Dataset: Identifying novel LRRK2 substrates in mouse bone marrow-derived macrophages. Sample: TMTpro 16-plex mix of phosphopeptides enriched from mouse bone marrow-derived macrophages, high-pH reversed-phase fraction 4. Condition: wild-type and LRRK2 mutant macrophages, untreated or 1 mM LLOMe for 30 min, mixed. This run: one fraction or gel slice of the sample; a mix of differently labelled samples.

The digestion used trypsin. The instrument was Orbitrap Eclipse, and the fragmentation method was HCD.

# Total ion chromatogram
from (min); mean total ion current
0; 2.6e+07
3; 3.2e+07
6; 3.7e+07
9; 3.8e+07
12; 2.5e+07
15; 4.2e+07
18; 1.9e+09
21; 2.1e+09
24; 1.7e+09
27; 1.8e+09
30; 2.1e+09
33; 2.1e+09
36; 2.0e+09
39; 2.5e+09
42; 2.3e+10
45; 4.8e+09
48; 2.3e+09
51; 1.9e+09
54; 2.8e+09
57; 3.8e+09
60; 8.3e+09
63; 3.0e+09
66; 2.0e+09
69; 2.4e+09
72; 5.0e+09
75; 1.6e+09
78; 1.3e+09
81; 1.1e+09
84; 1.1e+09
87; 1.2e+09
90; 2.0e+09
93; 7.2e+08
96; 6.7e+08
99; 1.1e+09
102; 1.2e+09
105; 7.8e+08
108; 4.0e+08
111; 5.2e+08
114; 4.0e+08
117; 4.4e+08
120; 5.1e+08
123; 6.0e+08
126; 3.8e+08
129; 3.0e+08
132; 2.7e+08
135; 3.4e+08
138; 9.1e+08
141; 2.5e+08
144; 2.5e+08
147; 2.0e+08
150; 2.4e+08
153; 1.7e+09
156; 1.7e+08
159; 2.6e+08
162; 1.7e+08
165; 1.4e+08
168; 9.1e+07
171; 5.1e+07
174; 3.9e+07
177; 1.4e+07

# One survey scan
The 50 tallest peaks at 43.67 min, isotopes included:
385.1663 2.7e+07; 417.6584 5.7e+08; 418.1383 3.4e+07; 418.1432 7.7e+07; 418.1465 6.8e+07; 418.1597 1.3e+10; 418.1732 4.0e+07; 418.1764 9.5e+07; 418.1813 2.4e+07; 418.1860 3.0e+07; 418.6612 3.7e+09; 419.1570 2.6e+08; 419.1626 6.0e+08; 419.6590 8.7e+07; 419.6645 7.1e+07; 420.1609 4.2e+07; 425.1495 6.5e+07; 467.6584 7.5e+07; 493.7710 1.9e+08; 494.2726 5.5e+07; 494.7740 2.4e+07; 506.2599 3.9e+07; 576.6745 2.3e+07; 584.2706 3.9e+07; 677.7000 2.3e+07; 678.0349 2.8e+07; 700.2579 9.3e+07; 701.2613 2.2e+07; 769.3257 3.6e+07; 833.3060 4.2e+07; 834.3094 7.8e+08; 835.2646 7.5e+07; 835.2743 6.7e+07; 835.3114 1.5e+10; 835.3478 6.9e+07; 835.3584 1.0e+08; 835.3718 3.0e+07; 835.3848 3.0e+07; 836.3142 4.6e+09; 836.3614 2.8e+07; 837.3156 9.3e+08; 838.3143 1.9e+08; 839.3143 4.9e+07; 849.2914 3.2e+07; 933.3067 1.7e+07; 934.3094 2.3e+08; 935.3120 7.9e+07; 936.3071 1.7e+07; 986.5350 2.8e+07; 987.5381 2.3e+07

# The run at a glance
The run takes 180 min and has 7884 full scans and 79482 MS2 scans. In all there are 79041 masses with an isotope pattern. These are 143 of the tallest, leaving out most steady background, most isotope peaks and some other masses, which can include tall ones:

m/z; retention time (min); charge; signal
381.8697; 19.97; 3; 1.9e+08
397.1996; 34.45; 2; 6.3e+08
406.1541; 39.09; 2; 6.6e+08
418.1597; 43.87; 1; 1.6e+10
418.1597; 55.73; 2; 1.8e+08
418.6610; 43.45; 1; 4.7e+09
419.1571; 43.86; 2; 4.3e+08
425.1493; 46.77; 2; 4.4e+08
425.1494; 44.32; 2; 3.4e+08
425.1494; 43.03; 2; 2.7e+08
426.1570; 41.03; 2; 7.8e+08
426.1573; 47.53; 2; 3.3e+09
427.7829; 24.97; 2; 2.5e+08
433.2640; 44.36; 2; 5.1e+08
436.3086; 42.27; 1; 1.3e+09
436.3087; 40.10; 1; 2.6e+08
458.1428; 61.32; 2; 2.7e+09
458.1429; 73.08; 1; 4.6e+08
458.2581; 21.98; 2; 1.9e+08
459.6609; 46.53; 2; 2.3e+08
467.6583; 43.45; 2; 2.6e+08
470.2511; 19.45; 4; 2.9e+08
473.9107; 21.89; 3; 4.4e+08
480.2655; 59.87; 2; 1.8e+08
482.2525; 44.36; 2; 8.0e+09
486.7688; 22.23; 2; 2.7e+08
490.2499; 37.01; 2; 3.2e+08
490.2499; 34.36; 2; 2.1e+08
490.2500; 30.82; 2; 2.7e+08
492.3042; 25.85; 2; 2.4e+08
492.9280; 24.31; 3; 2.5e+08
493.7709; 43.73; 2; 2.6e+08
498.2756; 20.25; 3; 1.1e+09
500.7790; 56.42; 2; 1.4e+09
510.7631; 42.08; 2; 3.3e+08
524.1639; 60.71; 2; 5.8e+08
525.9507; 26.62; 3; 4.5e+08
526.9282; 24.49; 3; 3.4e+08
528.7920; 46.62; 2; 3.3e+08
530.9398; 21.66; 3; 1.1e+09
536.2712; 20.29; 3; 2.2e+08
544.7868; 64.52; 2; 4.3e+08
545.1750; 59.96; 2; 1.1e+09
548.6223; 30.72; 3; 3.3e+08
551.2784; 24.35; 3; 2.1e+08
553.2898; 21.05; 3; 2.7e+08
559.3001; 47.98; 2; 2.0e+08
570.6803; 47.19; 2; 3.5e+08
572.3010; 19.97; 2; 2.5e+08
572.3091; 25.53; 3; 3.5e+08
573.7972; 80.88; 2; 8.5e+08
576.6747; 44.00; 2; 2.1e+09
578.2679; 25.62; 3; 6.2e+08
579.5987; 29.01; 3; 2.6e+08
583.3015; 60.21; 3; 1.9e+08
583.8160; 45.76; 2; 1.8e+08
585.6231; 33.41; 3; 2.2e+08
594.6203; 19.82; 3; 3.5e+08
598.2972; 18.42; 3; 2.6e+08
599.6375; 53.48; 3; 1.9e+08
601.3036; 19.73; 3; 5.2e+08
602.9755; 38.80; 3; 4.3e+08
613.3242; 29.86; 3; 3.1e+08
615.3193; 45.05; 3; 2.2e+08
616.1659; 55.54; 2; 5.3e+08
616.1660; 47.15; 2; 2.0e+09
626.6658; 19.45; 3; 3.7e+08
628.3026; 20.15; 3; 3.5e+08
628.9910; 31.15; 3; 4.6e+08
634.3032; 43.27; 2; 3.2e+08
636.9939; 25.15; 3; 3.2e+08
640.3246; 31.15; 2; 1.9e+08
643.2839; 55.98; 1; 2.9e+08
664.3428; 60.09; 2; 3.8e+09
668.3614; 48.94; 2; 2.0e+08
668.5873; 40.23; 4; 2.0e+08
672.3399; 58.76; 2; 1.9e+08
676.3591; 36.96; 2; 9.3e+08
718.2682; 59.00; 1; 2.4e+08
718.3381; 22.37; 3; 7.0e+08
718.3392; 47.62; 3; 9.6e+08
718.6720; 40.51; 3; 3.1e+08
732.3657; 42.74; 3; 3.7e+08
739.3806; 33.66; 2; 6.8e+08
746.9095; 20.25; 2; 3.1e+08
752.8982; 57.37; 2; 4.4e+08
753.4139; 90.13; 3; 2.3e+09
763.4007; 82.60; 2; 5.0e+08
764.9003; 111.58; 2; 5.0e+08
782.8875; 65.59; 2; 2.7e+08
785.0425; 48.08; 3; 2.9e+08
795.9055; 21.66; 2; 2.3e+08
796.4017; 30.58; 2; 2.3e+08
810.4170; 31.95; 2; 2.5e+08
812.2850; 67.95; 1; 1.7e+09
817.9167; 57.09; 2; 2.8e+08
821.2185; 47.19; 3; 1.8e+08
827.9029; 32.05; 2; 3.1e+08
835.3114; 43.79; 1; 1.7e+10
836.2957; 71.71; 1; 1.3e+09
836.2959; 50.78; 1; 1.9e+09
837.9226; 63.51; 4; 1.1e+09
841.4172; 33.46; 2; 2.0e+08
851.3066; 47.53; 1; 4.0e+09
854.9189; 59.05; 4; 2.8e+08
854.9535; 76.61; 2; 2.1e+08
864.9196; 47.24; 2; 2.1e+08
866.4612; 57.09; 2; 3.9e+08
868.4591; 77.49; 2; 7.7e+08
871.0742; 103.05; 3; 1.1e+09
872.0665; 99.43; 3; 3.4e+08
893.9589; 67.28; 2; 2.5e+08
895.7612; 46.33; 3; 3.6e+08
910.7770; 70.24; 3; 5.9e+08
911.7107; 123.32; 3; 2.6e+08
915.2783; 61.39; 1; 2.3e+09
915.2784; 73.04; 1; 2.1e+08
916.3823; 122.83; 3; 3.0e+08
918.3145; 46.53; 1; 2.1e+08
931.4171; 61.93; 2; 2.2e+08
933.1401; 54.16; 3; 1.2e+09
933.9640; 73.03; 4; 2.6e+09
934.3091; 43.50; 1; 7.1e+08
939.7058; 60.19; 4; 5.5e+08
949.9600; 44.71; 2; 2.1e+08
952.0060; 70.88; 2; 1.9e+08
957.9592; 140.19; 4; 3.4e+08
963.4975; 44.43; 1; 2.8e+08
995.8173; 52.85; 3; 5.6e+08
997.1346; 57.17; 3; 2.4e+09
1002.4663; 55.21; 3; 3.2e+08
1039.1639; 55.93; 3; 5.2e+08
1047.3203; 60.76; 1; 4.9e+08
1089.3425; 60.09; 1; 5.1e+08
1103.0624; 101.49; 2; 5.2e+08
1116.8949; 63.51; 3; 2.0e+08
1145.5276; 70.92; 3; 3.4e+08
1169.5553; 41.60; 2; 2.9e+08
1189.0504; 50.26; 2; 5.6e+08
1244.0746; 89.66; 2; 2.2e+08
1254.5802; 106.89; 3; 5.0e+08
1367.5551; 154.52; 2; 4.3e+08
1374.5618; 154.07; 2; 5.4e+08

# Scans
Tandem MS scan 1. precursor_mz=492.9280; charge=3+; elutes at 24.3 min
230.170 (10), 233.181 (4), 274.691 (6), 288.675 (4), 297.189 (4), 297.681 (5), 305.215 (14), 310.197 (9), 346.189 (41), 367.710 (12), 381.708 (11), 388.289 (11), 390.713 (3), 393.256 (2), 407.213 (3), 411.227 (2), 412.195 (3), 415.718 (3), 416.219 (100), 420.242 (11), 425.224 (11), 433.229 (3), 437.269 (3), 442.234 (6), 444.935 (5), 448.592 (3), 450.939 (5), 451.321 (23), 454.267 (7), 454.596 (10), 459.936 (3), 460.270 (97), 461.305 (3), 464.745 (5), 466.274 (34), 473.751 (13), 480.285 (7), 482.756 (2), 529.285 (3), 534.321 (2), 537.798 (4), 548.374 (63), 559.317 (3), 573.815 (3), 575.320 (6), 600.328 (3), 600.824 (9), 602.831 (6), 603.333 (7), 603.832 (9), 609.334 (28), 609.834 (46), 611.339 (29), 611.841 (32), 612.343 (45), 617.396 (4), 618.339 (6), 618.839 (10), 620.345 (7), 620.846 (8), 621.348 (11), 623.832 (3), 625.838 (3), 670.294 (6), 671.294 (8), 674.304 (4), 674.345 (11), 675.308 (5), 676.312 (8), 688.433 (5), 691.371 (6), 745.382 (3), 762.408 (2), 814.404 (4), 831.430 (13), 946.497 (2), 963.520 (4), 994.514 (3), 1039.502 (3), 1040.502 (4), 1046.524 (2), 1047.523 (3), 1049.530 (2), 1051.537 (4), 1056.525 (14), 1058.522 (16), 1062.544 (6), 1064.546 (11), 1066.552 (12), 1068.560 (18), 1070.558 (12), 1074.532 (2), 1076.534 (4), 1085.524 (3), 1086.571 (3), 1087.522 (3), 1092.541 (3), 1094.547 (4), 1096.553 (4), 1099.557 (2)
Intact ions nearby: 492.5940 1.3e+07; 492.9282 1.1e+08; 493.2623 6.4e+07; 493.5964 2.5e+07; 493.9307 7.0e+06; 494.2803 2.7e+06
Best hit: (+304.21)-DRDAS(+79.97)PK(+304.21)
Match confidence: 0.99
Protein: Probable ATP-dependent RNA helicase DDX23 (Ddx23, D3Z0M9)
Ions assigned:
  451.321 y1
  548.374 y2
  274.691 y2(2+)
  420.242 b1
  288.675 b2(2+)
  691.371 b3
  346.189 b3(2+)
  762.408 b4
  381.708 b4(2+)
  617.396 y3-H3PO4
  688.433 y4-H3PO4
  480.285 y6-H3PO4(2+)
  559.317 b2-NH3
  674.345 b3-NH3
  745.382 b4-NH3
  831.430 b5-H3PO4
  416.219 b5-H3PO4(2+)
  464.745 b6-H3PO4(2+)
  460.270 prec-H3PO4(3+)
  305.215 whole tag

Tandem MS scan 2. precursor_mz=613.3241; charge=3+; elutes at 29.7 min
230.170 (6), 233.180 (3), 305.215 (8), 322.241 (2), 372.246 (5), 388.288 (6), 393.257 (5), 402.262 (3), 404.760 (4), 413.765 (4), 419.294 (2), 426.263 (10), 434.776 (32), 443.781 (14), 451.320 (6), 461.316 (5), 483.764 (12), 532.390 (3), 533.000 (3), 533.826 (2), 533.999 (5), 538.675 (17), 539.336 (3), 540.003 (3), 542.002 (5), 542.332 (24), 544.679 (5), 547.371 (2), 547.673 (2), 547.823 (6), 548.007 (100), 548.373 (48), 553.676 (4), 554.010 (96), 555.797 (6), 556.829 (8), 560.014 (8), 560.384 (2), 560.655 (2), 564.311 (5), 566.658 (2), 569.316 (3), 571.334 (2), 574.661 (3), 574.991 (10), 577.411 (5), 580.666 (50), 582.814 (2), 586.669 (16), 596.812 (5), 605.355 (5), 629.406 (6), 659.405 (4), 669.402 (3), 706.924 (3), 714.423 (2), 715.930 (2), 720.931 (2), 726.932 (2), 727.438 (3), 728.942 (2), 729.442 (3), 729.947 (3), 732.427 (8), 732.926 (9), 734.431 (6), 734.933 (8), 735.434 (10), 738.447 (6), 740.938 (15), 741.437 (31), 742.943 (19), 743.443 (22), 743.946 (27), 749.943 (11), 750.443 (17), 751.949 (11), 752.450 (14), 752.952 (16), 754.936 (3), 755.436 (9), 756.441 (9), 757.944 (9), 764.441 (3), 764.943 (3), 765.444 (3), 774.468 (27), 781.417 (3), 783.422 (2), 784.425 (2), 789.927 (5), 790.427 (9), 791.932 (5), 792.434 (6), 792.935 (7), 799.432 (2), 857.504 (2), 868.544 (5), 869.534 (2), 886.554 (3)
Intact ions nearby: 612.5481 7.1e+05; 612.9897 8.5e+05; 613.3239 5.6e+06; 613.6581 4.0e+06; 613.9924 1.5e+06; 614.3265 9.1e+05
Best hit: (+304.21)-RVS(+79.97)RT(+79.97)PEPK(+304.21)
Match confidence: 0.99
Protein: Serine/arginine repetitive matrix protein 1 (Srrm1, Q52KI8)
Ions assigned:
  451.320 y1
  548.373 y2
  774.468 y4
  461.316 b1
  560.384 b2
  659.405 y3-H2O
  857.504 y5-H3PO4
  629.406 b3-H3PO4
  393.257 b4-H3PO4(2+)
  483.764 b5-H3PO4(2+)
  596.812 b7-H3PO4(2+)
  532.390 a2
  580.666 prec-H3PO4(3+)
  305.215 whole tag

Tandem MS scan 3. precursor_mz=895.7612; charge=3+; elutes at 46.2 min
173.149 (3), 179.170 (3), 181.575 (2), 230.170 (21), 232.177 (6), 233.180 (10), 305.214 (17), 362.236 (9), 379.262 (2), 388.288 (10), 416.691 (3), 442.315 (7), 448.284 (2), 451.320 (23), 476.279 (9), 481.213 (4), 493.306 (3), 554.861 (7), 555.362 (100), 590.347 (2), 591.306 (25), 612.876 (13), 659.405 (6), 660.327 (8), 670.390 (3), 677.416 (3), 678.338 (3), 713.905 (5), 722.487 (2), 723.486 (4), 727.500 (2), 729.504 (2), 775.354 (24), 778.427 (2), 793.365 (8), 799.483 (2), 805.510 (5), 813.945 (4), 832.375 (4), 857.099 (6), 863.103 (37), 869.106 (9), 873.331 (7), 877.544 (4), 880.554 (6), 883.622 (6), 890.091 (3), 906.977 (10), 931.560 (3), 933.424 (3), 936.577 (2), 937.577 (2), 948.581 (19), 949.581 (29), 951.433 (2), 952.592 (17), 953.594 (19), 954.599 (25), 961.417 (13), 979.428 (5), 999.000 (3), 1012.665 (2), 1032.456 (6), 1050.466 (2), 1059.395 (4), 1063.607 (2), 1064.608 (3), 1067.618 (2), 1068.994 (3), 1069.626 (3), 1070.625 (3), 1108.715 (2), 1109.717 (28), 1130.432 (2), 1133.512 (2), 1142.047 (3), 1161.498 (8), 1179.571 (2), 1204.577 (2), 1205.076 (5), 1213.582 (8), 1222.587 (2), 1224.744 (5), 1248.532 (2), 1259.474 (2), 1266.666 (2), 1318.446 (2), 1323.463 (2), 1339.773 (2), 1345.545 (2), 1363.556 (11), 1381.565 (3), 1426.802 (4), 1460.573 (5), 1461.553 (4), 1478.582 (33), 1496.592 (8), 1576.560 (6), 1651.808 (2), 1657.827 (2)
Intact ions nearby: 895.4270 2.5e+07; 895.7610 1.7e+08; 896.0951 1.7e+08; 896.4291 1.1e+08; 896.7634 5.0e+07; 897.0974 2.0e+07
Best hit: (+304.21)-GNDS(+79.97)DGEAESDDPEK(+304.21)K(+304.21)
Match confidence: 0.99
Protein: Vacuolar protein sorting-associated protein 4B (Vps4b, P46467)
Ions assigned:
  451.320 y1
  883.622 y2
  442.315 y2(2+)
  1012.665 y3
  1109.717 y4
  555.362 y4(2+)
  1224.744 y5
  612.876 y5(2+)
  1339.773 y6
  670.390 y6(2+)
  1426.802 y7
  713.905 y7(2+)
  778.427 y8(2+)
  813.945 y9(2+)
  906.977 y11(2+)
  362.236 b1
  476.279 b2
  591.306 b3
  873.331 b5
  1059.395 b7
  1130.432 b8
  1259.474 b9
  1576.560 b12
  999.000 y13-H3PO4(2+)
  660.327 b4-H3PO4
  775.354 b5-H3PO4
  832.375 b6-H3PO4
  961.417 b7-H3PO4
  1032.456 b8-H3PO4
  1161.498 b9-H3PO4
  1248.532 b10-H3PO4
  1363.556 b11-H3PO4
  1478.582 b12-H3PO4
  1068.994 b15-H3PO4(2+)
  448.284 a2
  863.103 prec-H3PO4(3+)
  890.091 prec-NH3(3+)
  659.405 int. PEK(+304.21)
  305.214 whole tag

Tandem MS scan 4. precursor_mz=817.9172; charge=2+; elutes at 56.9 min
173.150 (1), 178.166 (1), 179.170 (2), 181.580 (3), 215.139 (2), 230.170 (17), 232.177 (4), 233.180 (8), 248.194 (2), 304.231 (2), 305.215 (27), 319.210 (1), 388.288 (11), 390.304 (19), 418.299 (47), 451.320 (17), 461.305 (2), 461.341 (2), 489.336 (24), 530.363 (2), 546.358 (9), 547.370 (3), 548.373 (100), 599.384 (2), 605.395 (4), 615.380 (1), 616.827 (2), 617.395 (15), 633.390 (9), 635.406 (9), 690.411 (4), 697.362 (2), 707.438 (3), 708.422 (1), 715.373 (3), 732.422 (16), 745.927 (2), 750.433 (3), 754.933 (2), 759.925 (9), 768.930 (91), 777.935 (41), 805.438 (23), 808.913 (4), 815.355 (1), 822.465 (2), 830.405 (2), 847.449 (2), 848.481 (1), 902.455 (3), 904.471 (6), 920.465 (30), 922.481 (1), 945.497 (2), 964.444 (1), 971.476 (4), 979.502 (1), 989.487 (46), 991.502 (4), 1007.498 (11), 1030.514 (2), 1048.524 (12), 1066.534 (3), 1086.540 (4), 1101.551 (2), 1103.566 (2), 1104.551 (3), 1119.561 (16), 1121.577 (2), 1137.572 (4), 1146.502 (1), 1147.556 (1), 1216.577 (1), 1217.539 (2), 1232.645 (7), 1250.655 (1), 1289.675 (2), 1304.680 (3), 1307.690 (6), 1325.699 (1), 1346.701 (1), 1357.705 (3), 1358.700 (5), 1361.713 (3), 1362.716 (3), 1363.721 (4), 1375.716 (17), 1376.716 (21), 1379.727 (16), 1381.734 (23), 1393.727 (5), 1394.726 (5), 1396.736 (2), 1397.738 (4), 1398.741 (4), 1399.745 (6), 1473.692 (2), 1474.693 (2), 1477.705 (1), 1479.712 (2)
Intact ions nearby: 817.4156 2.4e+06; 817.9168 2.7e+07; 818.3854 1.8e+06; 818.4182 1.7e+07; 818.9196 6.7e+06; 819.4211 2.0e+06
Best hit: (+304.21)-LAGSGDDS(+79.97)PK(+304.21)
Match confidence: 0.99
Protein: Phostensin (Ppp1r18, Q8BQ30)
Ions assigned:
  451.320 y1
  548.373 y2
  715.373 y3
  830.405 y4
  1146.502 y8
  1217.539 y9
  418.299 b1
  489.336 b2
  546.358 b3
  633.390 b4
  690.411 b5
  805.438 b6
  920.465 b7
  530.363 y2-H2O
  617.395 y3-H3PO4
  697.362 y3-H2O
  732.422 y4-H3PO4
  847.449 y5-H3PO4
  904.471 y6-H3PO4
  991.502 y7-H3PO4
  1048.524 y8-H3PO4
  1119.561 y9-H3PO4
  615.380 b4-H2O
  902.455 b7-H2O
  989.487 b8-H3PO4
  1086.540 b9-H3PO4
  390.304 a1
  461.341 a2
  605.395 a4
  768.930 prec-H3PO4(2+)
  808.913 prec-H2O(2+)
  305.215 whole tag

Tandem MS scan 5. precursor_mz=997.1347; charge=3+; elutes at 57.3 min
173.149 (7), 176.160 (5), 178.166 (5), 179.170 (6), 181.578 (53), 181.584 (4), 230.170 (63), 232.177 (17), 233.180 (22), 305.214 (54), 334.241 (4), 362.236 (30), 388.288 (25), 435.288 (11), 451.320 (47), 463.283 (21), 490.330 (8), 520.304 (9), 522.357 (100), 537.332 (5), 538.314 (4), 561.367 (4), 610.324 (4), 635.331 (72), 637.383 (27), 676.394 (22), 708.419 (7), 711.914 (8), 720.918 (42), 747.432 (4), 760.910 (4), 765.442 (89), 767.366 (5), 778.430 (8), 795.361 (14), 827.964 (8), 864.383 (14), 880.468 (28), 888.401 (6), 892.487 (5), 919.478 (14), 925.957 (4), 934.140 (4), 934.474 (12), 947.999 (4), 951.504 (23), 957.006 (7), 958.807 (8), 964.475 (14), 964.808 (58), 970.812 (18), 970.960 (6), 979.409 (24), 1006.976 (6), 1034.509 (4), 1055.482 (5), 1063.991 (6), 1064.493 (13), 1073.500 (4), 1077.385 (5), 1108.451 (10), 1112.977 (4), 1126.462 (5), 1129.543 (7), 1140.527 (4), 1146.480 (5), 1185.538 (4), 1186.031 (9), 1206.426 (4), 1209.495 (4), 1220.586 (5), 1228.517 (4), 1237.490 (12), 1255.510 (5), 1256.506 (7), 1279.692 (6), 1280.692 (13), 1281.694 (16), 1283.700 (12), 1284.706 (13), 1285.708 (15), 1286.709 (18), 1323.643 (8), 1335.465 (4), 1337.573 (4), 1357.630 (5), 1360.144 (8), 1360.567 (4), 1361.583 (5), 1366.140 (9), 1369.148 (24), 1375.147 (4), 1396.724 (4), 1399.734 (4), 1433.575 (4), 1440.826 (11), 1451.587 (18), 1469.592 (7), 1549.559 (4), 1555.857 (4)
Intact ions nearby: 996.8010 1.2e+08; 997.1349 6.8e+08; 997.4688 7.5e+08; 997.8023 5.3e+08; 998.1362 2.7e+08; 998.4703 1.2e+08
Best hit: (+304.21)-GTGDC(+57.02)S(+79.97)DEEVDGK(+304.21)ADGADAK(+304.21)
Match confidence: 0.99
Protein: Myosin-9 (Myh9, Q8VDD5)
Ions assigned:
  451.320 y1
  522.357 y2
  637.383 y3
  708.419 y4
  765.442 y5
  880.468 y6
  951.504 y7
  1440.826 y9
  720.918 y9(2+)
  1555.857 y10
  778.430 y10(2+)
  827.964 y11(2+)
  892.487 y12(2+)
  957.006 y13(2+)
  362.236 b1
  463.283 b2
  520.304 b3
  635.331 b4
  795.361 b5
  1077.385 b7
  1206.426 b8
  1335.465 b9
  1549.559 b11
  1112.977 b15(2+)
  747.432 y5-H2O
  934.474 y7-NH3
  711.914 y9-H2O(2+)
  947.999 y13-H2O(2+)
  864.383 b6-H3PO4
  979.409 b7-H3PO4
  1108.451 b8-H3PO4
  1237.490 b9-H3PO4
  1451.587 b11-H3PO4
  970.960 b13-H3PO4(2+)
  1063.991 b15-H3PO4(2+)
  1185.538 b18-H3PO4(2+)
  334.241 a1
  435.288 a2
  767.366 a5
  964.475 prec-H3PO4(3+)
  490.330 int. GK(+304.21)
  561.367 int. GK(+304.21)A
  676.394 int. DGK(+304.21)A
  305.214 whole tag
  1064.493 b15-H3PO4(2+) iso1
  1186.031 b18-H3PO4(2+) iso1

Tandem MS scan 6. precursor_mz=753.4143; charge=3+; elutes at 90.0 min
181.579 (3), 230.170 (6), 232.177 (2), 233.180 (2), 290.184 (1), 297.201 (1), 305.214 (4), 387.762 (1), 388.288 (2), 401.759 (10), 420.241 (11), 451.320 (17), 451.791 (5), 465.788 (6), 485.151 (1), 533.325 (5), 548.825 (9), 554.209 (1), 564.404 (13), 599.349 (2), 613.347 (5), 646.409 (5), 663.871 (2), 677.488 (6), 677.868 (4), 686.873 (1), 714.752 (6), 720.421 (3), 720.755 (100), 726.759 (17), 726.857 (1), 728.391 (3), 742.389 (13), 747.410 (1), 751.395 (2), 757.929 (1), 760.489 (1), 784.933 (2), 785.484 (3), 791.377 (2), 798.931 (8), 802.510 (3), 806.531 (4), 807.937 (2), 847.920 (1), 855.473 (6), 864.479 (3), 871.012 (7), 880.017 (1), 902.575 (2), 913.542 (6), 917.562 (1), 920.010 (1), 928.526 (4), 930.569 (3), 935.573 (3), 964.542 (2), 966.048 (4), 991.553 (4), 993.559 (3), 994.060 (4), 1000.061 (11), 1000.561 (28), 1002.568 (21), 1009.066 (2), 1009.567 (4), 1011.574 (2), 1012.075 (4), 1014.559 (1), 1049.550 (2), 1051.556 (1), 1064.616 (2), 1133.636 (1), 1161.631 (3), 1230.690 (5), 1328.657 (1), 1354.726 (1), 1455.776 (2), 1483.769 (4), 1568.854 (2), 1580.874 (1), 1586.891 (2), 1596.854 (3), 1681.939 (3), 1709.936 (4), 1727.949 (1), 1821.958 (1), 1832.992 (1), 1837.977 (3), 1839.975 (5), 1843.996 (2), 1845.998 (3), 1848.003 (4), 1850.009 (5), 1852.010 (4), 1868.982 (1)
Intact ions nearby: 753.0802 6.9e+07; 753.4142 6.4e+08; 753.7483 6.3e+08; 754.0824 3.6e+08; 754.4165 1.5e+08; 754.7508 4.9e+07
Best hit: (+304.21)-DIIRQPS(+79.97)EEEIIK(+304.21)
Match confidence: 0.99
Protein: Astrocytic phosphoprotein PEA-15 (Pea15, Q62048)
Ions assigned:
  451.320 y1
  564.404 y2
  677.488 y3
  806.531 y4
  935.573 y5
  1064.616 y6
  1328.657 y8
  420.241 b1
  533.325 b2
  646.409 b3
  802.510 b4
  401.759 b4(2+)
  930.569 b5
  465.788 b5(2+)
  726.857 b9(2+)
  791.377 b10(2+)
  847.920 b11(2+)
  917.562 y5-H2O
  1133.636 y7-H3PO4
  1230.690 y8-H3PO4
  757.929 y10-H3PO4(2+)
  1821.958 y12-NH3
  871.012 y12-H3PO4(2+)
  785.484 b4-NH3
  913.542 b5-NH3
  548.825 b7-H3PO4(2+)
  613.347 b8-H3PO4(2+)
  1354.726 b9-H3PO4
  677.868 b9-H3PO4(2+)
  1483.769 b10-H3PO4
  742.389 b10-H3PO4(2+)
  1596.854 b11-H3PO4
  798.931 b11-H3PO4(2+)
  1709.936 b12-H3PO4
  855.473 b12-H3PO4(2+)
  902.575 a5
  720.755 prec-H3PO4(3+)
  747.410 prec-H2O(3+)
  305.214 whole tag

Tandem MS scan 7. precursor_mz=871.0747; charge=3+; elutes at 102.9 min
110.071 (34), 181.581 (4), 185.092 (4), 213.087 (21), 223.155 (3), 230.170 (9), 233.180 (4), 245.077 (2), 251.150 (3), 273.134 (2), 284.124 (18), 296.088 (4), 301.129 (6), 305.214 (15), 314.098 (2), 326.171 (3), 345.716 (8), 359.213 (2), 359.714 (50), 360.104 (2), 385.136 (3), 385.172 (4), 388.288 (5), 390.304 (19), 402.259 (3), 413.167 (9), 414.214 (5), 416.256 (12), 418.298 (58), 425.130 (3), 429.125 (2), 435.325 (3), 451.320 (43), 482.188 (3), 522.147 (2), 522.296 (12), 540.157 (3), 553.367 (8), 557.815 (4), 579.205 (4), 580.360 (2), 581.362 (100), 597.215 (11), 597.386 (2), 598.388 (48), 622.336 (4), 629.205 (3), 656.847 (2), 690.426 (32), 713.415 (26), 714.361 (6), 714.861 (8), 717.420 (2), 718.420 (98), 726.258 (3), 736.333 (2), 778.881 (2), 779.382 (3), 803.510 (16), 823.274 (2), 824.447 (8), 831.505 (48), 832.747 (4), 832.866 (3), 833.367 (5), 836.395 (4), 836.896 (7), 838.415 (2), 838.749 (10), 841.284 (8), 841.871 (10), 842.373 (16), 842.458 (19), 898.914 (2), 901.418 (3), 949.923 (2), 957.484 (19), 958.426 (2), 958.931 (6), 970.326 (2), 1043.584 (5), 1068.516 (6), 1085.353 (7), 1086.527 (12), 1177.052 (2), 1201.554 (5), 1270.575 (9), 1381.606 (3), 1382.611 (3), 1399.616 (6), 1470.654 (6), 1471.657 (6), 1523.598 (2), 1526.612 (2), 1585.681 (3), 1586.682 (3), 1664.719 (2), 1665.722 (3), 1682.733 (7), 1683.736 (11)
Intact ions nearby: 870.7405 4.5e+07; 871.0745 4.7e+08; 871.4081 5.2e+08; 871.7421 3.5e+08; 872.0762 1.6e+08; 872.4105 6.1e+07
Best hit: (+304.21)-IYHLPDAES(+79.97)DEDEDFK(+304.21)
Match confidence: 0.99
Protein: Septin-2 (Septin2, P42208)
Ions assigned:
  451.320 y1
  598.388 y2
  713.415 y3
  842.458 y4
  957.484 y5
  1086.527 y6
  1201.554 y7
  418.298 b1
  581.362 b2
  718.420 b3
  359.714 b3(2+)
  831.505 b4
  416.256 b4(2+)
  1043.584 b6
  522.296 b6(2+)
  557.815 b7(2+)
  622.336 b8(2+)
  824.447 y4-H2O
  1068.516 y6-H2O
  1270.575 y8-H3PO4
  1399.616 y9-H3PO4
  1470.654 y10-H3PO4
  1585.681 y11-H3PO4
  1682.733 y12-H3PO4
  841.871 y12-H3PO4(2+)
  656.847 b9-H3PO4(2+)
  714.361 b10-H3PO4(2+)
  778.881 b11-H3PO4(2+)
  836.395 b12-H3PO4(2+)
  958.426 b14-H3PO4(2+)
  390.304 a1
  553.367 a2
  690.426 a3
  803.510 a4
  838.415 prec-H3PO4(3+)
  185.092 int. PD-CO
  213.087 int. PD
  223.155 int. HL-CO
  245.077 int. DE
  251.150 int. HL
  273.134 int. YH-CO
  284.124 int. PDA
  301.129 int. YH
  326.171 int. LPD
  360.104 int. DED
  413.167 int. PDAE
  414.214 int. YHL
  110.071 imm. H
  305.214 whole tag
  714.861 b10-H3PO4(2+) iso1
  779.382 b11-H3PO4(2+) iso1
  836.896 b12-H3PO4(2+) iso1
  842.373 y12-H3PO4(2+) iso1
  1471.657 y10-H3PO4 iso1
  1586.682 y11-H3PO4 iso1
  1683.736 y12-H3PO4 iso1

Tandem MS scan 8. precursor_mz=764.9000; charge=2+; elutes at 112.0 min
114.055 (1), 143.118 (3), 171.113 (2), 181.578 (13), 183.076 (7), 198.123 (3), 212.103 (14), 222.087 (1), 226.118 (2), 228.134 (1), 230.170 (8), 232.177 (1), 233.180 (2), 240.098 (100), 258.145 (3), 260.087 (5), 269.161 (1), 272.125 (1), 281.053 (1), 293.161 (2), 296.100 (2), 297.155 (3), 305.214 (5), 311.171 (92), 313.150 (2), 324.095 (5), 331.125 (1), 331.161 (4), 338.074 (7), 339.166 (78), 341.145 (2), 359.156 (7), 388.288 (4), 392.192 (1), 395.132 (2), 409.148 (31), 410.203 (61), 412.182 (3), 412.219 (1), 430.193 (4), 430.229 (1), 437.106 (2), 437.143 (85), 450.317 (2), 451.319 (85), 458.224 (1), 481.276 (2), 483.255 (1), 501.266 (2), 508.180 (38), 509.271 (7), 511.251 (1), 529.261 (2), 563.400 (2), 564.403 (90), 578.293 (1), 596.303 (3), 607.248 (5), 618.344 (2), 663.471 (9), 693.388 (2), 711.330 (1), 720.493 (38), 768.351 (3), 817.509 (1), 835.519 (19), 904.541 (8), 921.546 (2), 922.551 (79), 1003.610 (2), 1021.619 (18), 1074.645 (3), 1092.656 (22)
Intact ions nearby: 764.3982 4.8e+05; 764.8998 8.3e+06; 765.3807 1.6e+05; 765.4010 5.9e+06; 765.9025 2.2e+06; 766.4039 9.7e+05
Best hit: (+42.01)-AS(+79.97)GVAVSDGVIK(+304.21)
Match confidence: 0.99
Protein: Cofilin-1 (Cfl1, P18760)
Ions assigned:
  451.319 y1
  564.403 y2
  663.471 y3
  720.493 y4
  835.519 y5
  922.551 y6
  1021.619 y7
  1092.656 y8
  114.055 b1
  281.053 b2
  338.074 b3
  437.143 b4
  508.180 b5
  607.248 b6
  817.509 y5-H2O
  904.541 y6-H2O
  1003.610 y7-H2O
  1074.645 y8-H2O
  183.076 b2-H3PO4
  240.098 b3-H3PO4
  339.166 b4-H3PO4
  410.203 b5-H3PO4
  509.271 b6-H3PO4
  596.303 b7-H3PO4
  711.330 b8-H3PO4
  768.351 b9-H3PO4
  409.148 a4
  143.118 int. VA-CO
  171.113 int. VA
  228.134 int. GVA
  258.145 int. AVS
  260.087 int. SDG
  272.125 int. DGV
  324.095 int. S(+79.97)GV
  359.156 int. VSDG
  395.132 int. S(+79.97)GVA
  305.214 whole tag

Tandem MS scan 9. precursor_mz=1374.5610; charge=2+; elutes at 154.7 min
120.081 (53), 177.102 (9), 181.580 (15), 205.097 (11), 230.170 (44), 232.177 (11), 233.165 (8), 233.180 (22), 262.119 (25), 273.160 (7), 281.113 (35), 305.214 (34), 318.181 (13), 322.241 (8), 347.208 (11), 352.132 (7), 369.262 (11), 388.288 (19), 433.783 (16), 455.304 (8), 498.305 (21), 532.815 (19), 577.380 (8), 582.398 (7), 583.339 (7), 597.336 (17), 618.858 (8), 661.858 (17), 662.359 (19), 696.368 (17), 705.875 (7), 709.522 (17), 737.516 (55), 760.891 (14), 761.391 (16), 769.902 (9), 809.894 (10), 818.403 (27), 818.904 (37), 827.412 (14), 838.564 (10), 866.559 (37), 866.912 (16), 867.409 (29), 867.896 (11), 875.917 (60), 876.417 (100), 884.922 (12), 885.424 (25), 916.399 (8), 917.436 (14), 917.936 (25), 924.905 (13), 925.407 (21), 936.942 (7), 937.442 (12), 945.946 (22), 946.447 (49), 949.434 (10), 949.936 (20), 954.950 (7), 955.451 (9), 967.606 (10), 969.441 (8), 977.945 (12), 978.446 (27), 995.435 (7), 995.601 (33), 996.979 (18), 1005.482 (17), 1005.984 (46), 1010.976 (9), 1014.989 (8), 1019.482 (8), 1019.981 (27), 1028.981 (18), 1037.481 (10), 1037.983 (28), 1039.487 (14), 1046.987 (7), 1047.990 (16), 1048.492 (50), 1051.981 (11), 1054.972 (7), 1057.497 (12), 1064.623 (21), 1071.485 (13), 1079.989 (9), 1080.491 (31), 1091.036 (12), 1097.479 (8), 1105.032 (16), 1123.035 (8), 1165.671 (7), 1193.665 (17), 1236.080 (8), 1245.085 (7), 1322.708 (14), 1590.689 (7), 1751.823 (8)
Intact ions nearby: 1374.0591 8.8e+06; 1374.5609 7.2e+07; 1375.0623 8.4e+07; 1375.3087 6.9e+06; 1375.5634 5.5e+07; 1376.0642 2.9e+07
Best hit: (+304.21)-K(+304.21)EES(+79.97)EES(+79.97)EDDM(+15.99)GFGLFD
Match confidence: 0.99
Protein: Large ribosomal subunit protein P1 (Rplp1, P47955)
Ions assigned:
  281.113 y2
  737.516 b1
  866.559 b2
  995.601 b3
  1064.623 b4-H3PO4
  1193.665 b5-H3PO4
  1322.708 b6-H3PO4
  809.894 b8-H3PO4(2+)
  867.409 b9-H3PO4(2+)
  924.905 b10-H3PO4(2+)
  709.522 a1
  838.564 a2
  967.606 a3
  120.081 imm. F
  305.214 whole tag
  925.407 b10-H3PO4(2+) iso1

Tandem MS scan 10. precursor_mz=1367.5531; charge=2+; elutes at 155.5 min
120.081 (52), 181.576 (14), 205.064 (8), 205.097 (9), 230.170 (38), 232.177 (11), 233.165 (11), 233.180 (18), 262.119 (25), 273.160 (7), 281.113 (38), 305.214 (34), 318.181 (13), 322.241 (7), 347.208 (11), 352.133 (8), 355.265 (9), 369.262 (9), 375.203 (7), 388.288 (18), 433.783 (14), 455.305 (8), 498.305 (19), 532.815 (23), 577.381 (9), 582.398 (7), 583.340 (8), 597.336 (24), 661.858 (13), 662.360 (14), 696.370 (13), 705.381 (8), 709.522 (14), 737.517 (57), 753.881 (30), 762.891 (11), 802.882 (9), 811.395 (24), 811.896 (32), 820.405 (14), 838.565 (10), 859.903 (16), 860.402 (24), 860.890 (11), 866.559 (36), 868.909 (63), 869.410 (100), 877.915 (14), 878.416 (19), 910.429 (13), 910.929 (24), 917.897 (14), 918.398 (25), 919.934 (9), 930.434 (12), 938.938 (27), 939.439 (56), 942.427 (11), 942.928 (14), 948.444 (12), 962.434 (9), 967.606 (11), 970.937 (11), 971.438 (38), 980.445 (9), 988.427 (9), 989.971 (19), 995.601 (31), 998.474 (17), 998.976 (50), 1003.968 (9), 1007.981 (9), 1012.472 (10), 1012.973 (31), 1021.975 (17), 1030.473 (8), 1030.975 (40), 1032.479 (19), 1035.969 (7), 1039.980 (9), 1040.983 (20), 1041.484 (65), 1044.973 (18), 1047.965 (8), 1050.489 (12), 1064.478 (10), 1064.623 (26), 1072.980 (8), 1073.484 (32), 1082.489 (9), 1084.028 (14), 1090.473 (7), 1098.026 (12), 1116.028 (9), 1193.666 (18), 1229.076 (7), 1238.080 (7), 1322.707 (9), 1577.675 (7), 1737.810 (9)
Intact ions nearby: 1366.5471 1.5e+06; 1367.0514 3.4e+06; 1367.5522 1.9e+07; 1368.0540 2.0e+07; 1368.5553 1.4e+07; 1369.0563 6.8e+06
Best hit: (+304.21)-K(+304.21)EES(+79.97)EES(+79.97)DDDM(+15.99)GFGLFD
Match confidence: 0.99
Protein: Large ribosomal subunit protein P2 (Rplp2, P99027)
Ions assigned:
  281.113 y2
  737.517 b1
  866.559 b2
  995.601 b3
  1064.623 b4-H3PO4
  1193.666 b5-H3PO4
  1322.707 b6-H3PO4
  802.882 b8-H3PO4(2+)
  917.897 b10-H3PO4(2+)
  709.522 a1
  838.565 a2
  967.606 a3
  120.081 imm. F
  305.214 whole tag
  918.398 b10-H3PO4(2+) iso1

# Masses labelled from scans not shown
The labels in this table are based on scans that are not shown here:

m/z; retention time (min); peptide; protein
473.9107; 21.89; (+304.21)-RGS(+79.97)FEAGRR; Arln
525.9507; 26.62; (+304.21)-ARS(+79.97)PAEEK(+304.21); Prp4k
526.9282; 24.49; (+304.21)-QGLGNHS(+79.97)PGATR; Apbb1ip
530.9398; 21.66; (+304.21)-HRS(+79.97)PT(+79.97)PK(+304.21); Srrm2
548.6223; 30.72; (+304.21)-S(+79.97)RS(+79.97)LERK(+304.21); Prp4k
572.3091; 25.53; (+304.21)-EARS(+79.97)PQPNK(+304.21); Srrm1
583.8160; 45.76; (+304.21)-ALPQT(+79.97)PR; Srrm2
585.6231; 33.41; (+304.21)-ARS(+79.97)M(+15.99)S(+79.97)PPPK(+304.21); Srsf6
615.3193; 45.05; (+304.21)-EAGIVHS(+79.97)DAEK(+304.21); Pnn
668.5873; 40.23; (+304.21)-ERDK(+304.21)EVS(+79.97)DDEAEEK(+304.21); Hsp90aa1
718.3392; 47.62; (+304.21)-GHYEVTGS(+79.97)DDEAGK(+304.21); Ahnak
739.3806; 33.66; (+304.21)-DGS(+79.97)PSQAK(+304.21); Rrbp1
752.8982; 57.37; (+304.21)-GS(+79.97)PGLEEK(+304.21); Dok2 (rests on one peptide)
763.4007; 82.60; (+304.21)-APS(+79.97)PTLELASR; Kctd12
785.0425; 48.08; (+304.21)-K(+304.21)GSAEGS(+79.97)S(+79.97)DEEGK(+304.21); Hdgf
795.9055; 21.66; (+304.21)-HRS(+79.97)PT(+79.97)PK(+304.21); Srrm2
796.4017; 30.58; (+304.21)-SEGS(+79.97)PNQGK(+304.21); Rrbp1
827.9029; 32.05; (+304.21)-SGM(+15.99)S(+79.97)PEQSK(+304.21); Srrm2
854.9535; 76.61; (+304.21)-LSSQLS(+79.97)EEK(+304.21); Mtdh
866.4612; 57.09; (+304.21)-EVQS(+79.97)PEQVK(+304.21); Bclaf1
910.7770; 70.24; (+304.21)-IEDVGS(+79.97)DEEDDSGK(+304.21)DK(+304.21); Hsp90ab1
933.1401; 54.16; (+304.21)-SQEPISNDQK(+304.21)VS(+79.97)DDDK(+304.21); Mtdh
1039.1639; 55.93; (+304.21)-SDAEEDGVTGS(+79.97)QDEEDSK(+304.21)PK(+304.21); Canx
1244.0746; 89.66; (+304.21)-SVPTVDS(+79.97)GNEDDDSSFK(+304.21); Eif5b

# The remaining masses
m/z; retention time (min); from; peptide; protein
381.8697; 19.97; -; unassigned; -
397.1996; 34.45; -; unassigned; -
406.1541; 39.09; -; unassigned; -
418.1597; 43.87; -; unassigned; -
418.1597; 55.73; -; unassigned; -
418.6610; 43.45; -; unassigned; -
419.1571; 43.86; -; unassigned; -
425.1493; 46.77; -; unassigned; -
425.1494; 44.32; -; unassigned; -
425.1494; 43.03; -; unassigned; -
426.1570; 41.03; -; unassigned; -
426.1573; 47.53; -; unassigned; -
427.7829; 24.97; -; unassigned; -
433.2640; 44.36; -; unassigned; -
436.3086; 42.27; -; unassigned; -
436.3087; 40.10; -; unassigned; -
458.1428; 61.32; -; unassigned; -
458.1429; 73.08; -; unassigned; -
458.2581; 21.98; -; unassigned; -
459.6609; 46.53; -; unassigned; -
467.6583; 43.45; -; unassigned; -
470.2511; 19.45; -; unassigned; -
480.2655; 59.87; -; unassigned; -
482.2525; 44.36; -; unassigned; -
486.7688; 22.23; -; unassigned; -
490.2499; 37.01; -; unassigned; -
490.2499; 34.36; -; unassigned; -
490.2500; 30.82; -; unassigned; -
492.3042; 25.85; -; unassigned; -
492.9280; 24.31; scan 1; (+304.21)-DRDAS(+79.97)PK(+304.21); Ddx23
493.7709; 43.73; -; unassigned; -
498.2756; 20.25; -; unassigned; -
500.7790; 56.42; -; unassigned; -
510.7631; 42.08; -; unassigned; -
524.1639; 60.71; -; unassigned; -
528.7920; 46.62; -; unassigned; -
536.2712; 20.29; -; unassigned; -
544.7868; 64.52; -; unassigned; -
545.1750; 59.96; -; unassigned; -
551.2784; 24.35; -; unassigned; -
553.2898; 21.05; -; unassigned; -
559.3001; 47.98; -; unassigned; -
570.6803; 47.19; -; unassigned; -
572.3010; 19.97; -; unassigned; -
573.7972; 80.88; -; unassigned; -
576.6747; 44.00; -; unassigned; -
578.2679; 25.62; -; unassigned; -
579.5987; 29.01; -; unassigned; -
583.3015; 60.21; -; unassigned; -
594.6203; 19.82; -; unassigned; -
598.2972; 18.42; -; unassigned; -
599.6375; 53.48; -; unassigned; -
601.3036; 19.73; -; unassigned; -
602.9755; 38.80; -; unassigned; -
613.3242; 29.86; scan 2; (+304.21)-RVS(+79.97)RT(+79.97)PEPK(+304.21); Srrm1
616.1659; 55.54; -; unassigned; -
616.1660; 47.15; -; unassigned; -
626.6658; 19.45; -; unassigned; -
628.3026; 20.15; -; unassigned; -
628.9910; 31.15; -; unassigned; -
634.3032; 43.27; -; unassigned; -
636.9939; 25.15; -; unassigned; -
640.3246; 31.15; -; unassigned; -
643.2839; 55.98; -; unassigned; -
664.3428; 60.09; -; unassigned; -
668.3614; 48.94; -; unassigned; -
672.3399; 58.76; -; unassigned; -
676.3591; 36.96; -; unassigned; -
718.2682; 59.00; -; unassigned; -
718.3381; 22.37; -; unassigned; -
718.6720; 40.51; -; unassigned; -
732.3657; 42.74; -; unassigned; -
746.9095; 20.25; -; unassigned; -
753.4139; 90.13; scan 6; (+304.21)-DIIRQPS(+79.97)EEEIIK(+304.21); Pea15
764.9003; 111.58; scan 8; (+42.01)-AS(+79.97)GVAVSDGVIK(+304.21); Cfl1
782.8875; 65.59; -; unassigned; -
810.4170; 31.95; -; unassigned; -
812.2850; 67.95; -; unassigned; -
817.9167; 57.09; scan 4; (+304.21)-LAGSGDDS(+79.97)PK(+304.21); Ppp1r18
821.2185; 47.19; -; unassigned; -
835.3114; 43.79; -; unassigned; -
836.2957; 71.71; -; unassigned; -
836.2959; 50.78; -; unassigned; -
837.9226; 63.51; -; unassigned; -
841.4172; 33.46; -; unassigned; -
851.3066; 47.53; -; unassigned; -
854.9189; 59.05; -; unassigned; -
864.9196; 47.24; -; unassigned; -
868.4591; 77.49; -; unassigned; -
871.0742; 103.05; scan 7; (+304.21)-IYHLPDAES(+79.97)DEDEDFK(+304.21); Septin2
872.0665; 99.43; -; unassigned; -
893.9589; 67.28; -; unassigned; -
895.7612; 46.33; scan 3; (+304.21)-GNDS(+79.97)DGEAESDDPEK(+304.21)K(+304.21); Vps4b
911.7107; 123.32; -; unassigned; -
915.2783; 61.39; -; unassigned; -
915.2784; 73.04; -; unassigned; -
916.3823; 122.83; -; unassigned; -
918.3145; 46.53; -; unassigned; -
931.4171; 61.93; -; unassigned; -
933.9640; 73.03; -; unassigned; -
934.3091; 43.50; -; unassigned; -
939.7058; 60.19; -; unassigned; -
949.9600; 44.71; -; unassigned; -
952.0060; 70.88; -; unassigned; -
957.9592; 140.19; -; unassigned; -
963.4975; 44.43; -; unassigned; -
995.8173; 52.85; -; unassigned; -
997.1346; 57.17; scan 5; (+304.21)-GTGDC(+57.02)S(+79.97)DEEVDGK(+304.21)ADGADAK(+304.21); Myh9
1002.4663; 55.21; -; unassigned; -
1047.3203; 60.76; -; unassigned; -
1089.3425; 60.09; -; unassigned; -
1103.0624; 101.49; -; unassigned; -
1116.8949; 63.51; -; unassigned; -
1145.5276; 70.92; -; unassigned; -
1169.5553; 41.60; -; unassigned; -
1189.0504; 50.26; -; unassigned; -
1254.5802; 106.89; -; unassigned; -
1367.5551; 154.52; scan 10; (+304.21)-K(+304.21)EES(+79.97)EES(+79.97)DDDM(+15.99)GFGLFD; Rplp2
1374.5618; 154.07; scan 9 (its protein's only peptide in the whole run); (+304.21)-K(+304.21)EES(+79.97)EES(+79.97)EDDM(+15.99)GFGLFD; Rplp1 (rests on one peptide)

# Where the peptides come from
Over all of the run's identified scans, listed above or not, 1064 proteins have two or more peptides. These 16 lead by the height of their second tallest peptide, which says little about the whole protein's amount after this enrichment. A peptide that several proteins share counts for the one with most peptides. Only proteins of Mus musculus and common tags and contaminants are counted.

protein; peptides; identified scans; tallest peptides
Serine/threonine-protein kinase PRP4 homolog (Prp4k, Q61136); 9; 18; 4.5e+08 3.3e+08 6.7e+07
Serine/arginine repetitive matrix protein 1 (Srrm1, Q52KI8); 42; 119; 3.5e+08 3.1e+08 1.7e+08
Serine/arginine repetitive matrix protein 2 (Srrm2, Q8BTI8); 79; 166; 3.1e+08 2.3e+08 1.8e+08
Ribosome-binding protein 1 (Rrbp1, Q99PL5); 5; 12; 6.8e+08 2.3e+08 0
Protein LYRIC (Mtdh, Q80WJ7); 8; 17; 1.2e+09 2.1e+08 4.3e+06
Heat shock protein HSP 90-beta (Hsp90ab1, P11499); 11; 27; 5.9e+08 1.3e+08 1.3e+08
Eukaryotic translation initiation factor 5B (Eif5b, Q05D44); 11; 48; 2.2e+08 1.0e+08 9.9e+07
Actin, cytoplasmic 2 (Actg1, P63260); 5; 14; 1.4e+08 1.0e+08 1.4e+07
Myosin-9 (Myh9, Q8VDD5); 17; 49; 2.4e+09 8.1e+07 4.1e+07
Transcriptional regulator ATRX (Atrx, Q61687); 15; 29; 7.4e+07 6.8e+07 1.4e+07
Phostensin (Ppp1r18, Q8BQ30); 7; 20; 2.8e+08 6.6e+07 4.1e+07
Abl interactor 1 (Abi1, Q8CBW3); 6; 13; 9.5e+07 6.5e+07 0
Sarcoplasmic/endoplasmic reticulum calcium ATPase regulator ARLN (Arln, Q99M08); 3; 4; 4.4e+08 6.4e+07 2.8e+06
AHNAK nucleoprotein (Ahnak, E9Q616); 24; 107; 9.6e+08 6.1e+07 2.7e+07
Cation-independent mannose-6-phosphate receptor (Igf2r, Q07113); 6; 44; 8.8e+07 6.0e+07 2.9e+06
Pre-mRNA-splicing factor 38B (Prpf38b, Q80SY5); 6; 10; 8.7e+07 6.0e+07 4.6e+06